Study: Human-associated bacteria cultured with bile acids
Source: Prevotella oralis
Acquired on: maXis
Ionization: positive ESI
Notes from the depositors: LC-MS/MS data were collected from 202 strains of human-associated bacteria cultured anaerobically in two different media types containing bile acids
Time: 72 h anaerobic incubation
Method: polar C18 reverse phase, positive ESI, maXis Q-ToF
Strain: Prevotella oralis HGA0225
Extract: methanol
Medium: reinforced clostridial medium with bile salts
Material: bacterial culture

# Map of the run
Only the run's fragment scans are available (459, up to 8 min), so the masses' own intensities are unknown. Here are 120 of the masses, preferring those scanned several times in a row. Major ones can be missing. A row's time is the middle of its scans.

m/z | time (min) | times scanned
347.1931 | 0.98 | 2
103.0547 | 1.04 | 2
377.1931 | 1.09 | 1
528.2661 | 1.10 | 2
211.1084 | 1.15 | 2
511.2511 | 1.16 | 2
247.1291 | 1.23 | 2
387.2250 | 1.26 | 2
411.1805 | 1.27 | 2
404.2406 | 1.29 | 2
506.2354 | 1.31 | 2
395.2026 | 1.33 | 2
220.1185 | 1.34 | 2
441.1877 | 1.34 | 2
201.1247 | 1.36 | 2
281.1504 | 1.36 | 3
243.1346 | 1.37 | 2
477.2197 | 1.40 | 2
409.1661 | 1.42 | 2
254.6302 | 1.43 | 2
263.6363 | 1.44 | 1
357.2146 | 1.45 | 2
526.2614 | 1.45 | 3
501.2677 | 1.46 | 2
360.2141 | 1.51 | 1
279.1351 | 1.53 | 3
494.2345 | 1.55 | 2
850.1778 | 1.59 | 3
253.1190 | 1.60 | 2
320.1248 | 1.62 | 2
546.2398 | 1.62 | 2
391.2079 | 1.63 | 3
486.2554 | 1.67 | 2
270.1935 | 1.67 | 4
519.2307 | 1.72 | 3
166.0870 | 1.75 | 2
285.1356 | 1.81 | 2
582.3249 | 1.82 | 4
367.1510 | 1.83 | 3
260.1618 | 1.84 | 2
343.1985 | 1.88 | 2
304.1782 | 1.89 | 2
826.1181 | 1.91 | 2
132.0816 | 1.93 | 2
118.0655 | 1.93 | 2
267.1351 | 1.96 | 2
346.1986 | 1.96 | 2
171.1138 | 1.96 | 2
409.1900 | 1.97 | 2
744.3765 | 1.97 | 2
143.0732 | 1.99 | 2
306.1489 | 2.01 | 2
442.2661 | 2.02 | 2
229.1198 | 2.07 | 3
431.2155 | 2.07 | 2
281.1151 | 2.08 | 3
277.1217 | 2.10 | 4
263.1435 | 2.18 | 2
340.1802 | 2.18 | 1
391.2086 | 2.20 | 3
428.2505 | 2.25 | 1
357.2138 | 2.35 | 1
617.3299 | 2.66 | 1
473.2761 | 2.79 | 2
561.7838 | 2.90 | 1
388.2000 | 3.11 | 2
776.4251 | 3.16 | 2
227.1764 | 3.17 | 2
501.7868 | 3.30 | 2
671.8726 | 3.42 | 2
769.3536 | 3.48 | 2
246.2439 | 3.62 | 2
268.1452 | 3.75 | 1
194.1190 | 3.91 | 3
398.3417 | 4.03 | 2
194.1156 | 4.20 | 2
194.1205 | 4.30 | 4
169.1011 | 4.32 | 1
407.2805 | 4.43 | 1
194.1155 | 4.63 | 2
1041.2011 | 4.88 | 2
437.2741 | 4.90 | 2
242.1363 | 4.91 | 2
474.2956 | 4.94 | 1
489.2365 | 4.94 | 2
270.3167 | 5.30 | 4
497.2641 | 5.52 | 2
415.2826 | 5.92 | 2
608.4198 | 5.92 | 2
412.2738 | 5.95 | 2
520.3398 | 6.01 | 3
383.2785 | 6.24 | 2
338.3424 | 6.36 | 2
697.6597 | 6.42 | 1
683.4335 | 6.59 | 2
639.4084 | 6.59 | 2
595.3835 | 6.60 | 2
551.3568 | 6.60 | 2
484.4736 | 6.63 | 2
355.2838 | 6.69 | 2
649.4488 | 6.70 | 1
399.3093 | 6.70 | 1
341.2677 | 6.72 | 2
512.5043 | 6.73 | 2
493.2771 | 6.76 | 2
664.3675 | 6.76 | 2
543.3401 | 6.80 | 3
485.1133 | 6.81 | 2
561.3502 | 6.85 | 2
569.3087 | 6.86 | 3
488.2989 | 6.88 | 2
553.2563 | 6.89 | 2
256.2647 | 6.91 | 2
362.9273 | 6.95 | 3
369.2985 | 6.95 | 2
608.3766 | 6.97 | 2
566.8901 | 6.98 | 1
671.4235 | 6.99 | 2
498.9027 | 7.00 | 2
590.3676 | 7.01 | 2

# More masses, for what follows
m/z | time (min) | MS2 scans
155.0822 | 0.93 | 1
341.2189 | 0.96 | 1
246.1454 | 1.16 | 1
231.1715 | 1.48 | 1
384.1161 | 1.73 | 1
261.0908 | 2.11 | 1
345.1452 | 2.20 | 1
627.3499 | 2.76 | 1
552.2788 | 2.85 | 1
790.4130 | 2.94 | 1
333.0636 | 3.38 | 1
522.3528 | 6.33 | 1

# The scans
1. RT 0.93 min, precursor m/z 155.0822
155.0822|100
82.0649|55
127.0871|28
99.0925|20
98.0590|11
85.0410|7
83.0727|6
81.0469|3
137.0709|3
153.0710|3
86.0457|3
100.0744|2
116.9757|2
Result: [M+H]+ of C7H10N2O2; probably Cyclo-prolylglycine, O=C1NCC(=O)N2CCCC12 or a near isomer. Class: Carboxylic acids and derivatives.
Peak assignments: 82.0649 C5H8N+ (loss of C2H3NO2) | 98.0590 C5H8NO+ (loss of C2H3NO) | 99.0925 C5H11N2+ (loss of C2O2) | 127.0871 C6H11N2O+ (loss of CO) | 137.0709 C7H9N2O+ (loss of H2O) | 155.0822 C7H11N2O2+ (precursor)

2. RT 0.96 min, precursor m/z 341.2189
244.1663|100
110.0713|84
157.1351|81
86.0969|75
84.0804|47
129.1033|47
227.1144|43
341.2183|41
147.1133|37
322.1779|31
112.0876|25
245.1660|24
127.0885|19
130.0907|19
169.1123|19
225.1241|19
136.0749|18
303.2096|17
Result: Tentatively prolylprolyllysine, NCCCCC(NC(=O)C1CCCN1C(=O)C1CCCN1)C(=O)O or a related isomer (C16H28N4O4, [M+H]+). A better scan would help confirm this.
Peak assignments: 84.0804 C5H10N+ | 86.0969 C5H12N+ | 110.0713 C5H8N3+ | 112.0876 C5H10N3+ | 136.0749 C8H10NO+ | 147.1133 C6H15N2O2+ | 225.1241 C11H17N2O3+ | 227.1144 C9H15N4O3+ | 244.1663 C11H22N3O3+ (loss of C5H7NO) | 245.1660 C15H21N2O+ | 341.2183 C16H29N4O4+ (precursor)
Chance of each structure for C16H28N4O4 [M+H]+: prolylprolyllysine, NCCCCC(NC(=O)C1CCCN1C(=O)C1CCCN1)C(=O)O 0.14 | Pro-Lys-Pro, NCCCCC(NC(=O)C1CCCN1)C(=O)N1CCCC1C(=O)O 0.06 | something else 0.80

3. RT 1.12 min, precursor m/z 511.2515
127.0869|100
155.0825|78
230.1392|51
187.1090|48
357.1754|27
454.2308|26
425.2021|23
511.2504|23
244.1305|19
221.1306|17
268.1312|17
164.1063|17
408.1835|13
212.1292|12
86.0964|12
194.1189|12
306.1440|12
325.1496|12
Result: Tentatively CC(NC(=O)C1CCCN1C(=O)CNC(=O)C1CC(O)CN1C(=O)C1CCCN1C(=O)CN)C(=O)O or a related isomer (C22H34N6O8, [M+H]+). Class: Polypeptides.
Peak assignments: 86.0964 C5H12N+ | 127.0869 C6H11N2O+ | 155.0825 C7H11N2O2+ | 164.1063 C10H14NO+ | 212.1292 C11H18NO3+ | 306.1440 C15H20N3O4+ | 325.1496 C14H21N4O5+ | 357.1754 C15H25N4O6+ | 425.2021 C19H29N4O7+ (loss of C3H6N2O) | 454.2308 C20H32N5O7+ (loss of C2H3NO) | 511.2504 C22H35N6O8+ (precursor)

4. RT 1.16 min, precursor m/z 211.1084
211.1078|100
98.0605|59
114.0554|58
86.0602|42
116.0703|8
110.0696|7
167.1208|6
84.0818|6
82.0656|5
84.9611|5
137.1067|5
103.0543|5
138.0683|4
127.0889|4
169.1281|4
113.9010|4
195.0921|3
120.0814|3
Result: Tentatively Cyclic-Pro-hyp, O=C1C2CC(O)CN2C(=O)C2CCCN12 or a related isomer (C10H14N2O3, [M+H]+). Class: Carboxylic acids and derivatives.
Peak assignments: 82.0656 C5H8N+ | 86.0602 C4H8NO+ | 98.0605 C5H8NO+ | 103.0543 C8H7+ | 114.0554 C5H8NO2+ (loss of C5H7NO) | 116.0703 C5H10NO2+ (loss of C5H5NO) | 120.0814 C8H10N+ (loss of C2H5NO3) | 137.1067 C8H13N2+ (loss of C2H2O3) | 211.1078 C10H15N2O3+ (precursor)

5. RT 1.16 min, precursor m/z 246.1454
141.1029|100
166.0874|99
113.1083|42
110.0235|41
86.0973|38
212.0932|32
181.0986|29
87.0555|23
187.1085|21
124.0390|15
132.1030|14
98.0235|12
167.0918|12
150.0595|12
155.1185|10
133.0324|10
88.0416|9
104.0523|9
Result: Tentatively Asn-Leu, CC(C)CC(NC(=O)C(N)CC(N)=O)C(=O)O or a related isomer (C10H19N3O4, [M+H]+). Class: Carboxylic acids and derivatives.
Peak assignments: 86.0973 C5H12N+ | 87.0555 C3H7N2O+ | 98.0235 C4H4NO2+ | 110.0235 C5H4NO2+ | 124.0390 C6H6NO2+ | 141.1029 C7H13N2O+ | 155.1185 C8H15N2O+ (loss of C2H5NO3) | 187.1085 C8H15N2O3+ (loss of C2H5NO)

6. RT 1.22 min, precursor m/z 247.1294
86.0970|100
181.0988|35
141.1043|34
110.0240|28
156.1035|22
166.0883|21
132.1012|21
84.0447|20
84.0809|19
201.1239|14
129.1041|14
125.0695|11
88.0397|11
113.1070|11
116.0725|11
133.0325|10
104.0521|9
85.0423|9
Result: Tentatively aspartylleucine, CC(C)CC(NC(=O)C(N)CC(=O)O)C(=O)O or a related isomer (C10H18N2O5, [M+H]+). Class: Carboxylic acids and derivatives.
Peak assignments: 84.0447 C4H6NO+ | 84.0809 C5H10N+ | 86.0970 C5H12N+ | 88.0397 C3H6NO2+ | 110.0240 C5H4NO2+ | 113.1070 C6H13N2+ | 132.1012 C6H14NO2+ | 201.1239 C9H17N2O3+ (loss of CH2O2)

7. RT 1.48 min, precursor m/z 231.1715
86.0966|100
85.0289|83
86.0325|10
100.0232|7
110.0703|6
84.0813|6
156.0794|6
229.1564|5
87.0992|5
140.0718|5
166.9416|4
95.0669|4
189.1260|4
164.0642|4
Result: Tentatively ValylIsoleucine, CCC(C)C(NC(=O)C(N)C(C)C)C(=O)O or a related isomer (C11H22N2O3, [M+H]+). Class: Carboxylic acids and derivatives. A better scan would help confirm this.
Peak assignments: 84.0813 C5H10N+ | 85.0289 C4H5O2+ | 86.0966 C5H12N+

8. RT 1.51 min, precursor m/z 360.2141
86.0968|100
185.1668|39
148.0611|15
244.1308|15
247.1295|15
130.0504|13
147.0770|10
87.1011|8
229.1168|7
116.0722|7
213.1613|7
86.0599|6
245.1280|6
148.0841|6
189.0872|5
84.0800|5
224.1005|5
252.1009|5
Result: Tentatively Leu-Val-Glu, CC(C)CC(N)C(=O)NC(C(=O)NC(CCC(=O)O)C(=O)O)C(C)C or a related isomer (C16H29N3O6, [M+H]+).
Peak assignments: 84.0800 C5H10N+ | 86.0599 C4H8NO+ | 86.0968 C5H12N+ | 130.0504 C5H8NO3+ | 147.0770 C5H11N2O3+ | 148.0611 C5H10NO4+ | 189.0872 C7H13N2O4+ | 245.1280 C14H17N2O2+ | 247.1295 C10H19N2O5+
Chance of each structure for C16H29N3O6 [M+H]+: Leu-Val-Glu, CC(C)CC(N)C(=O)NC(C(=O)NC(CCC(=O)O)C(=O)O)C(C)C 0.28 | Ile-Val-Glu, CCC(C)C(N)C(=O)NC(C(=O)NC(CCC(=O)O)C(=O)O)C(C)C 0.13 | something else 0.59

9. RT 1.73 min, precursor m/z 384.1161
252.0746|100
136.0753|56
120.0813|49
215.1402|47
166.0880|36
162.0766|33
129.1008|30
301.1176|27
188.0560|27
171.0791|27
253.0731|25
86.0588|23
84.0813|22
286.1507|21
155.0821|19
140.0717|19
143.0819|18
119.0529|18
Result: Likely S-N6-succinyladenosine, O=C(O)CC(Nc1ncnc2c1ncn2C1OC(CO)C(O)C1O)C(=O)O (C14H17N5O8, [M+H]+).
Peak assignments: 84.0813 C5H10N+ | 120.0813 C8H10N+ | 136.0753 C8H10NO+ | 143.0819 C6H11N2O2+ | 155.0821 C7H11N2O2+ | 171.0791 C10H9N3+• | 252.0746 C11H12N2O5+• | 253.0731 C13H9N4O2+
Chance of each structure for C14H17N5O8 [M+H]+: S-N6-succinyladenosine, O=C(O)CC(Nc1ncnc2c1ncn2C1OC(CO)C(O)C1O)C(=O)O 0.76 | something else 0.24

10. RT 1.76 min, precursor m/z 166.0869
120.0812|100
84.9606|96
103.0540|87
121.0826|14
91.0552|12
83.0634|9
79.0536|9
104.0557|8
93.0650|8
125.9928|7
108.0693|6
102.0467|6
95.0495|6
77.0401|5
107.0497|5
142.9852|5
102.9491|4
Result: Likely Phenylalanine, NC(Cc1ccccc1)C(=O)O (C9H11NO2, [M+H]+). A better scan would help confirm this.
Peak assignments: 79.0536 C6H7+ (loss of C3H5NO2) | 95.0495 C6H7O+ (loss of C3H5NO) | 103.0540 C8H7+ (loss of CH5NO2) | 107.0497 C7H7O+ (loss of C2H5NO) | 120.0812 C8H10N+ phenylalanine immonium
Chance of each structure for C9H11NO2 [M+H]+: Phenylalanine, NC(Cc1ccccc1)C(=O)O 0.78 | something else 0.22

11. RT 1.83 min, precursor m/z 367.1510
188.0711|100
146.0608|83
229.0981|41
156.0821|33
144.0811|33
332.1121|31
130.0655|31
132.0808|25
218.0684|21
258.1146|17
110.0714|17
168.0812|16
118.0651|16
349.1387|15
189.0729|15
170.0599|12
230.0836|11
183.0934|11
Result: C17H22N2O7, [M+H]+: 1-beta-D-Glucopyranosyl-L-tryptophan or an isomer (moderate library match). NC(Cc1cn(C2OC(CO)C(O)C(O)C2O)c2ccccc12)C(=O)O. Compound class: Nucleosides, nucleotides, and analogues / Nucleoside and nucleotide analogues.
Peak assignments: 118.0651 C8H8N+ | 130.0655 C9H8N+ | 132.0808 C9H10N+ | 144.0811 C10H10N+ | 146.0608 C9H8NO+ | 168.0812 C12H10N+ | 170.0599 C11H8NO+ | 188.0711 C11H10NO2+ | 218.0684 C11H10N2O3+• | 229.0981 C13H13N2O2+ | 230.0836 C16H10N2+• | 332.1121 C17H18NO6+ (loss of H2O + NH3)

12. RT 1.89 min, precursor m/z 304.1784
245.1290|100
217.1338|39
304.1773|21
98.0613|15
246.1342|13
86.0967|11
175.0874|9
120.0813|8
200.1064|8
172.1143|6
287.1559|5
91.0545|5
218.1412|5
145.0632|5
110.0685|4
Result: [M+H]+ of C15H21N5O2; probably N=C(N)NCCCC1NC(=O)C(Cc2ccccc2)NC1=O or a near isomer. Class: Carboxylic acids and derivatives.
Peak assignments: 86.0967 C5H12N+ | 91.0545 C7H7+ | 120.0813 C8H10N+ | 175.0874 C10H11N2O+ | 200.1064 C13H14NO+ | 217.1338 C13H17N2O+ (loss of C2H5N3O) | 245.1290 C14H17N2O2+ (loss of CH5N3) | 304.1773 C15H22N5O2+ (precursor)

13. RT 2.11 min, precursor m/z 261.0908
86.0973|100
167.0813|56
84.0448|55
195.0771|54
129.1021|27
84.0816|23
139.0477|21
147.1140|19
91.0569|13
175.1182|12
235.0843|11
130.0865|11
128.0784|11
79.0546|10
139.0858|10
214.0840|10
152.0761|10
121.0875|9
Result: Tentatively PyroGlu-Met, CSCCC(NC(=O)C1CCC(=O)N1)C(=O)O or a related isomer (C10H16N2O4S, [M+H]+). A better scan would help confirm this.
Peak assignments: 79.0546 C6H7+ | 84.0448 C4H6NO+ | 84.0816 C5H10N+ | 86.0973 C5H12N+ | 91.0569 C4H11S+ | 129.1021 C6H13N2O+ | 130.0865 C6H12NO2+ | 139.0858 C7H11N2O+ | 167.0813 C8H11N2O2+ (loss of C2H6O2S) | 195.0771 C9H11N2O3+
Chance of each structure for C10H16N2O4S [M+H]+: PyroGlu-Met, CSCCC(NC(=O)C1CCC(=O)N1)C(=O)O 0.11 | something else 0.89

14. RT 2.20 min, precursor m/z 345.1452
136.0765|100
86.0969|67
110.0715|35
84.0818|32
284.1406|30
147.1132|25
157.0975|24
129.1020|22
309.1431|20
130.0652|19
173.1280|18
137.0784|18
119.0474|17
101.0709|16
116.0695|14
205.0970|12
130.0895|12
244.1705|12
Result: Tentatively Tyr-Tyr, NC(Cc1ccc(O)cc1)C(=O)NC(Cc1ccc(O)cc1)C(=O)O or a related isomer (C18H20N2O5, [M+H]+).
Peak assignments: 86.0969 C5H12N+ | 101.0709 C4H9N2O+ | 129.1020 C6H13N2O+ | 130.0652 C9H8N+ | 136.0765 C8H10NO+ | 147.1132 C6H15N2O2+ | 157.0975 C7H13N2O2+ | 205.0970 C11H13N2O2+
Chance of each structure for C18H20N2O5 [M+H]+: Tyr-Tyr, NC(Cc1ccc(O)cc1)C(=O)NC(Cc1ccc(O)cc1)C(=O)O 0.36 | something else 0.64

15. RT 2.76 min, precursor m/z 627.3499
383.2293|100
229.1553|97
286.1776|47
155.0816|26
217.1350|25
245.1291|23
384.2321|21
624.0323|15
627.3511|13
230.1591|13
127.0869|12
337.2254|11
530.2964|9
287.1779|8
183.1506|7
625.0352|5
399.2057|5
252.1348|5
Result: [M+H]+ of C32H46N6O7; probably Isoleucine, L-prolyl-phenylalanyl-prolylglycyl-prolyl-, CCC(C)C(NC(=O)C1CCCN1C(=O)CNC(=O)C1CCCN1C(=O)C(Cc1ccccc1)NC(=O)C1CCCN1)C(=O)O or a near isomer. Class: Polypeptides.
Peak assignments: 127.0869 C6H11N2O+ | 155.0816 C7H11N2O2+ | 229.1553 C11H21N2O3+ | 245.1291 C14H17N2O2+ | 252.1348 C12H18N3O3+ | 287.1779 C22H23+ | 383.2293 C18H31N4O5+ | 530.2964 C27H40N5O6+ (loss of C5H7NO) | 627.3511 C32H47N6O7+ (precursor)

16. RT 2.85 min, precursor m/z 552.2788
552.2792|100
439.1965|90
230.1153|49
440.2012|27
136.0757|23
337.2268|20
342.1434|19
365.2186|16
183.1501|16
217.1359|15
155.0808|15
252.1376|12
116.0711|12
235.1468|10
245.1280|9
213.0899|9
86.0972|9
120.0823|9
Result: Tentatively CCC(C)C(NC(=O)C1CCCN1C(=O)C(Cc1ccccc1)NC(=O)C1CCCN1C(=O)CN)C(=O)O or a related isomer (C27H39N5O6, [M+Na]+).
Peak assignments: 86.0972 C5H12N+ | 116.0711 C5H10NO2+ | 136.0757 C8H10NO+ | 155.0808 C7H11N2O2+ | 183.1501 C10H19N2O+ | 230.1153 C12H17NNaO2+ | 245.1280 C14H17N2O2+ | 252.1376 C17H18NO+ | 552.2792 C27H39N5NaO6+ (precursor)
Chance of each structure for C27H39N5O6 [M+Na]+: CCC(C)C(NC(=O)C1CCCN1C(=O)C(Cc1ccccc1)NC(=O)C1CCCN1C(=O)CN)C(=O)O 0.11 | CC(C)CC(NC(=O)C1CCCN1C(=O)C(Cc1ccccc1)NC(=O)C1CCCN1C(=O)CN)C(=O)O 0.05 | something else 0.84

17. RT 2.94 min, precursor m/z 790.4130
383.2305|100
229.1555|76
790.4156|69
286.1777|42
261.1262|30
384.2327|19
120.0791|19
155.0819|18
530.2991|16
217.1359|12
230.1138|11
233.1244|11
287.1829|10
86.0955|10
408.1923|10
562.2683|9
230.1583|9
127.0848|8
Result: Tentatively CCC(C)C(NC(=O)C1CCCN1C(=O)CNC(=O)C1CCCN1C(=O)C(Cc1ccccc1)NC(=O)C1CCCN1C(=O)C(N)Cc1ccc(O)cc1)C(=O)O or a related isomer (C41H55N7O9, [M+H]+).
Peak assignments: 86.0955 C5H12N+ | 155.0819 C7H11N2O2+ | 229.1555 C11H21N2O3+ | 233.1244 C8H17N4O4+ | 562.2683 C30H36N5O6+ | 790.4156 C41H56N7O9+ (precursor)

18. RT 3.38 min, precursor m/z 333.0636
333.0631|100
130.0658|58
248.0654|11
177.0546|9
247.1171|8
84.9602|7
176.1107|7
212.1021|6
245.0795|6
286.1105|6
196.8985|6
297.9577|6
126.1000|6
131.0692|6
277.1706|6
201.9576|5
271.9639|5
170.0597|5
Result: [M+Na]+ of C12H14N4O4S; probably Sulfadimethoxine, COc1cc(NS(=O)(=O)c2ccc(N)cc2)nc(OC)n1 or a near isomer. Another ion of the same compound would help confirm this.
Peak assignments: 130.0658 C9H8N+ | 177.0546 C10H9O3+ | 212.1021 C9H14N3O3+ | 333.0631 C12H14N4NaO4S+ (precursor)

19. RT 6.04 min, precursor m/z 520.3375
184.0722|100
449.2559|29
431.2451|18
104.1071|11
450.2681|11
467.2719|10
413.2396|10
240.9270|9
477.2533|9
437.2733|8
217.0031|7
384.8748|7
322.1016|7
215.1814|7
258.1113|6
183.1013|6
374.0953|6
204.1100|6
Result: Level 3: LPC 18:2 | C26H50NO7P | [M+H]+.
Peak assignments: 104.1071 C5H14NO+ | 183.1013 C10H15O3+ | 184.0722 C5H15NO4P+ | 431.2451 C21H38NO6P+•

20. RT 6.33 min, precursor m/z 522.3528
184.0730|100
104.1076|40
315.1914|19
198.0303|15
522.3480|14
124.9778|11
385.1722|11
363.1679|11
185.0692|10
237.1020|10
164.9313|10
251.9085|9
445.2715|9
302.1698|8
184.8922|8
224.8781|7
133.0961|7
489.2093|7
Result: Level 3: LPC 18:1 | C26H52NO7P | [M+H]+. The chain is known only by its carbons and double bonds.
Peak assignments: 104.1076 C5H14NO+ | 184.0730 C5H15NO4P+ | 185.0692 C8H11NO4+• | 198.0303 C8H9NO3P+ | 315.1914 C13H32O6P+ | 445.2715 C23H42O6P+

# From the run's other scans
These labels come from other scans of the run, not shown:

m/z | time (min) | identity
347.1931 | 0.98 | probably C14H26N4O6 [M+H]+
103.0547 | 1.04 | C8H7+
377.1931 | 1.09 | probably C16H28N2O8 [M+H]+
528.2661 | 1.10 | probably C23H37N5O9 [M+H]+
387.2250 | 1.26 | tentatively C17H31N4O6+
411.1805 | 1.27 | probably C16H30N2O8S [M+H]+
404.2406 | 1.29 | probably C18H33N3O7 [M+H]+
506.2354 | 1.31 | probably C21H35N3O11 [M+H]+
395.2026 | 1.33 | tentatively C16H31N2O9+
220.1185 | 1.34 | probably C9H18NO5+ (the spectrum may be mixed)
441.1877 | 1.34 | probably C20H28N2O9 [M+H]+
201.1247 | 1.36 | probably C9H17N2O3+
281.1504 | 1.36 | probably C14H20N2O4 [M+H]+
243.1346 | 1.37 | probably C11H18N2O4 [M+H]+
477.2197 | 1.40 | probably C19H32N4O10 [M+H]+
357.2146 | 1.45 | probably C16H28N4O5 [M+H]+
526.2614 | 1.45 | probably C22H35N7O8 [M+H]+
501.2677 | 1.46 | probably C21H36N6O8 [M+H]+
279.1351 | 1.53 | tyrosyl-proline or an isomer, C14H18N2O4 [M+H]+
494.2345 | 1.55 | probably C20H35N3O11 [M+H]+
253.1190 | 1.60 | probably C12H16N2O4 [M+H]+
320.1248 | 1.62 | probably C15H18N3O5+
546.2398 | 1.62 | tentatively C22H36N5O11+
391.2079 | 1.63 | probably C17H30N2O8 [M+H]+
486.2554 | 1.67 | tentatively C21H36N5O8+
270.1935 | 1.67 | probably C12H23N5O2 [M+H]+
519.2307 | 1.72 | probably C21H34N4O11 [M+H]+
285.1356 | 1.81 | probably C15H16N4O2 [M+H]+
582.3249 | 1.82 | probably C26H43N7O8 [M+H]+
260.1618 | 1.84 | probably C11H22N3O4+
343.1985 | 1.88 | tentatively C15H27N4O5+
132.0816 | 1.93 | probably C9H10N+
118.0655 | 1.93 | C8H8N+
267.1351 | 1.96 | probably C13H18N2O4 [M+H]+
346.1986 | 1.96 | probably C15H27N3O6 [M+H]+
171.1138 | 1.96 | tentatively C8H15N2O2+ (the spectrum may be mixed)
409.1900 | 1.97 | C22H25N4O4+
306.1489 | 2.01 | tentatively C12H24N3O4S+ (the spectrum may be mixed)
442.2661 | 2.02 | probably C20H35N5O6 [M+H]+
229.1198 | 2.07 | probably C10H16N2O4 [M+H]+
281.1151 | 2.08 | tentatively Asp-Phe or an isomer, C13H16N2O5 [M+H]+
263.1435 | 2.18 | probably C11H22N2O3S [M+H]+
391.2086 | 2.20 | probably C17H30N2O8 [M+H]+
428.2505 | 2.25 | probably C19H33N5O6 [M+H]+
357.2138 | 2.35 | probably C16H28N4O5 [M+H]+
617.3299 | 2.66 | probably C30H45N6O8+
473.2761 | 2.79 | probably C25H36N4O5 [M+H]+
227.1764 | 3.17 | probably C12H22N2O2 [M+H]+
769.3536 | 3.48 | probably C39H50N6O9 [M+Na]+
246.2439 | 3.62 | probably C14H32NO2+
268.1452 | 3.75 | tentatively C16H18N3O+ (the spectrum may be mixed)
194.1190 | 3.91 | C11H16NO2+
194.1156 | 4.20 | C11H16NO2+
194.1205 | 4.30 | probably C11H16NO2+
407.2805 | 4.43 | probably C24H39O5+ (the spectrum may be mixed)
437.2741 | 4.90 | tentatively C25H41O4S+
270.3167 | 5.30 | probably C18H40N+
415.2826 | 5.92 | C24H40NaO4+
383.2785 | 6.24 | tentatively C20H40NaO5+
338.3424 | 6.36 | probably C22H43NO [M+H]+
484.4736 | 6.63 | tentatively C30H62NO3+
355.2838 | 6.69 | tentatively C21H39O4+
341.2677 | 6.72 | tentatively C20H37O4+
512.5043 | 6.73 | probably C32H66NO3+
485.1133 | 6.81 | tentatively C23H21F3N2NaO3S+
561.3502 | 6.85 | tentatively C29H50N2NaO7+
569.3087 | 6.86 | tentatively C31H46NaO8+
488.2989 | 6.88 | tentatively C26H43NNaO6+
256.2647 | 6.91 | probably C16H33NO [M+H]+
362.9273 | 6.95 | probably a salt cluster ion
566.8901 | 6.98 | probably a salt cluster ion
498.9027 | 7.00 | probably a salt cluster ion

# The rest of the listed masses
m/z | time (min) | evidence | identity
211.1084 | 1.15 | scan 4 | tentatively Cyclic-Pro-hyp or an isomer, C10H14N2O3 [M+H]+
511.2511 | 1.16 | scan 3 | tentatively CC(NC(=O)C1CCCN1C(=O)CNC(=O)C1CC(O)CN1C(=O)C1CCCN1C(=O)CN)C(=O)O or an isomer, C22H34N6O8 [M+H]+
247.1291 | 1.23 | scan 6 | tentatively aspartylleucine or an isomer, C10H18N2O5 [M+H]+
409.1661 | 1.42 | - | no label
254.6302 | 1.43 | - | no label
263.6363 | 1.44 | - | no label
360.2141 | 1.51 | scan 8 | tentatively Leu-Val-Glu or an isomer, C16H29N3O6 [M+H]+
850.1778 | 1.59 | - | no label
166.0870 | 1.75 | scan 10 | likely Phenylalanine, C9H11NO2 [M+H]+
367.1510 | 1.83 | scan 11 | tentatively 1-beta-D-Glucopyranosyl-L-tryptophan or an isomer, C17H22N2O7 [M+H]+
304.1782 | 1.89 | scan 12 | likely N=C(N)NCCCC1NC(=O)C(Cc2ccccc2)NC1=O or an isomer, C15H21N5O2 [M+H]+
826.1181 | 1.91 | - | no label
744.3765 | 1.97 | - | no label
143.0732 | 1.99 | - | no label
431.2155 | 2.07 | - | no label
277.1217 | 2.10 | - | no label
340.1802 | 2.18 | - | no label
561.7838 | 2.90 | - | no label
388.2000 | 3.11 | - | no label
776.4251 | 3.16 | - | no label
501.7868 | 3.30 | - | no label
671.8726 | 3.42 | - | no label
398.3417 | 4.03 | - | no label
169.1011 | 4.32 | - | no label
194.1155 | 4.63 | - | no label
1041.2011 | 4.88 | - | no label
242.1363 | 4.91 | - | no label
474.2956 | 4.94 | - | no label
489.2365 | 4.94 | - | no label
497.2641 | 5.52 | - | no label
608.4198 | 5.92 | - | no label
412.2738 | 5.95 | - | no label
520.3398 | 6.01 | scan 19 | LPC 18:2, C26H50NO7P [M+H]+
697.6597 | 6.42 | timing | probably [2M+Na]+ of the molecule that gives 338.3424 (C22H43NO)
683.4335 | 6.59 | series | probably a PEG-type polymer or detergent, one of a series 44.026 Da apart in neutral mass
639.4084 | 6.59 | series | probably a PEG-type polymer or detergent, one of a series 44.026 Da apart in neutral mass
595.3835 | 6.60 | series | probably a PEG-type polymer or detergent, one of a series 44.026 Da apart in neutral mass
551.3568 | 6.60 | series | probably a PEG-type polymer or detergent, one of a series 44.026 Da apart in neutral mass
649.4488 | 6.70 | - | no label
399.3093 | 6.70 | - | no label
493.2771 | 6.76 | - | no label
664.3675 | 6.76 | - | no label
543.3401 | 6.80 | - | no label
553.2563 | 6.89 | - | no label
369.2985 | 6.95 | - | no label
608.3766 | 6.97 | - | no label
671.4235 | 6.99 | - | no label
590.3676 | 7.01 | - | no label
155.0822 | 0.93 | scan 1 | likely Cyclo-prolylglycine or an isomer, C7H10N2O2 [M+H]+
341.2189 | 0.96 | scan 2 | tentatively prolylprolyllysine or an isomer, C16H28N4O4 [M+H]+
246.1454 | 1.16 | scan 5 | tentatively Asn-Leu or an isomer, C10H19N3O4 [M+H]+
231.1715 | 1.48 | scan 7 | tentatively ValylIsoleucine or an isomer, C11H22N2O3 [M+H]+
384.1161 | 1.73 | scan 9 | likely S-N6-succinyladenosine, C14H17N5O8 [M+H]+
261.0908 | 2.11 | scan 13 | tentatively PyroGlu-Met or an isomer, C10H16N2O4S [M+H]+
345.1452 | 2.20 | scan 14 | tentatively Tyr-Tyr or an isomer, C18H20N2O5 [M+H]+
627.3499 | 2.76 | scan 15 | likely Isoleucine, L-prolyl-phenylalanyl-prolylglycyl-prolyl- or an isomer, C32H46N6O7 [M+H]+
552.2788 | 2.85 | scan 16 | tentatively CCC(C)C(NC(=O)C1CCCN1C(=O)C(Cc1ccccc1)NC(=O)C1CCCN1C(=O)CN)C(=O)O or an isomer, C27H39N5O6 [M+Na]+
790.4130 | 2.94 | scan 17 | tentatively CCC(C)C(NC(=O)C1CCCN1C(=O)CNC(=O)C1CCCN1C(=O)C(Cc1ccccc1)NC(=O)C1CCCN1C(=O)C(N)Cc1ccc(O)cc1)C(=O)O or an isomer, C41H55N7O9 [M+H]+
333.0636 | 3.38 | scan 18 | likely Sulfadimethoxine or an isomer, C12H14N4O4S [M+Na]+, often an added standard
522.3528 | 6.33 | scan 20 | LPC 18:1, C26H52NO7P [M+H]+

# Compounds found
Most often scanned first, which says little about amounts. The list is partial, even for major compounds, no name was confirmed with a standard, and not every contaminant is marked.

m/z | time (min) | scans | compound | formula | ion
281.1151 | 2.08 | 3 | tentatively Asp-Phe or an isomer | C13H16N2O5 | [M+H]+
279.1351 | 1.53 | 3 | tyrosyl-proline or an isomer | C14H18N2O4 | [M+H]+
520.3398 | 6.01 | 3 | LPC 18:2 | C26H50NO7P | [M+H]+
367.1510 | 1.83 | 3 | tentatively 1-beta-D-Glucopyranosyl-L-tryptophan or an isomer | C17H22N2O7 | [M+H]+
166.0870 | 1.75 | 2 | likely Phenylalanine | C9H11NO2 | [M+H]+
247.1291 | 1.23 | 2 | tentatively aspartylleucine or an isomer | C10H18N2O5 | [M+H]+
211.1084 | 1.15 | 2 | tentatively Cyclic-Pro-hyp or an isomer | C10H14N2O3 | [M+H]+
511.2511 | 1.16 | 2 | tentatively CC(NC(=O)C1CCCN1C(=O)CNC(=O)C1CC(O)CN1C(=O)C1CCCN1C(=O)CN)C(=O)O or an isomer | C22H34N6O8 | [M+H]+
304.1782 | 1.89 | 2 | likely N=C(N)NCCCC1NC(=O)C(Cc2ccccc2)NC1=O or an isomer | C15H21N5O2 | [M+H]+
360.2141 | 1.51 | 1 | tentatively Leu-Val-Glu or an isomer | C16H29N3O6 | [M+H]+
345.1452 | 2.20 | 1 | tentatively Tyr-Tyr or an isomer | C18H20N2O5 | [M+H]+
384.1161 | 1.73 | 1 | likely S-N6-succinyladenosine | C14H17N5O8 | [M+H]+
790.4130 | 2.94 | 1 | tentatively CCC(C)C(NC(=O)C1CCCN1C(=O)CNC(=O)C1CCCN1C(=O)C(Cc1ccccc1)NC(=O)C1CCCN1C(=O)C(N)Cc1ccc(O)cc1)C(=O)O or an isomer | C41H55N7O9 | [M+H]+
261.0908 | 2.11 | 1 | tentatively PyroGlu-Met or an isomer | C10H16N2O4S | [M+H]+
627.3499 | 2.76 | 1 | likely Isoleucine, L-prolyl-phenylalanyl-prolylglycyl-prolyl- or an isomer | C32H46N6O7 | [M+H]+
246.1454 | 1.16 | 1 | tentatively Asn-Leu or an isomer | C10H19N3O4 | [M+H]+
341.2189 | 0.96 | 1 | tentatively prolylprolyllysine or an isomer | C16H28N4O4 | [M+H]+
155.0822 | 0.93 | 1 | likely Cyclo-prolylglycine or an isomer | C7H10N2O2 | [M+H]+
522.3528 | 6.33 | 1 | LPC 18:1 | C26H52NO7P | [M+H]+
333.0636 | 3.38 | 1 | likely Sulfadimethoxine or an isomer, often an added standard | C12H14N4O4S | [M+Na]+
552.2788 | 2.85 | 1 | tentatively CCC(C)C(NC(=O)C1CCCN1C(=O)C(Cc1ccccc1)NC(=O)C1CCCN1C(=O)CN)C(=O)O or an isomer | C27H39N5O6 | [M+Na]+
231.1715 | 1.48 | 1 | tentatively ValylIsoleucine or an isomer | C11H22N2O3 | [M+H]+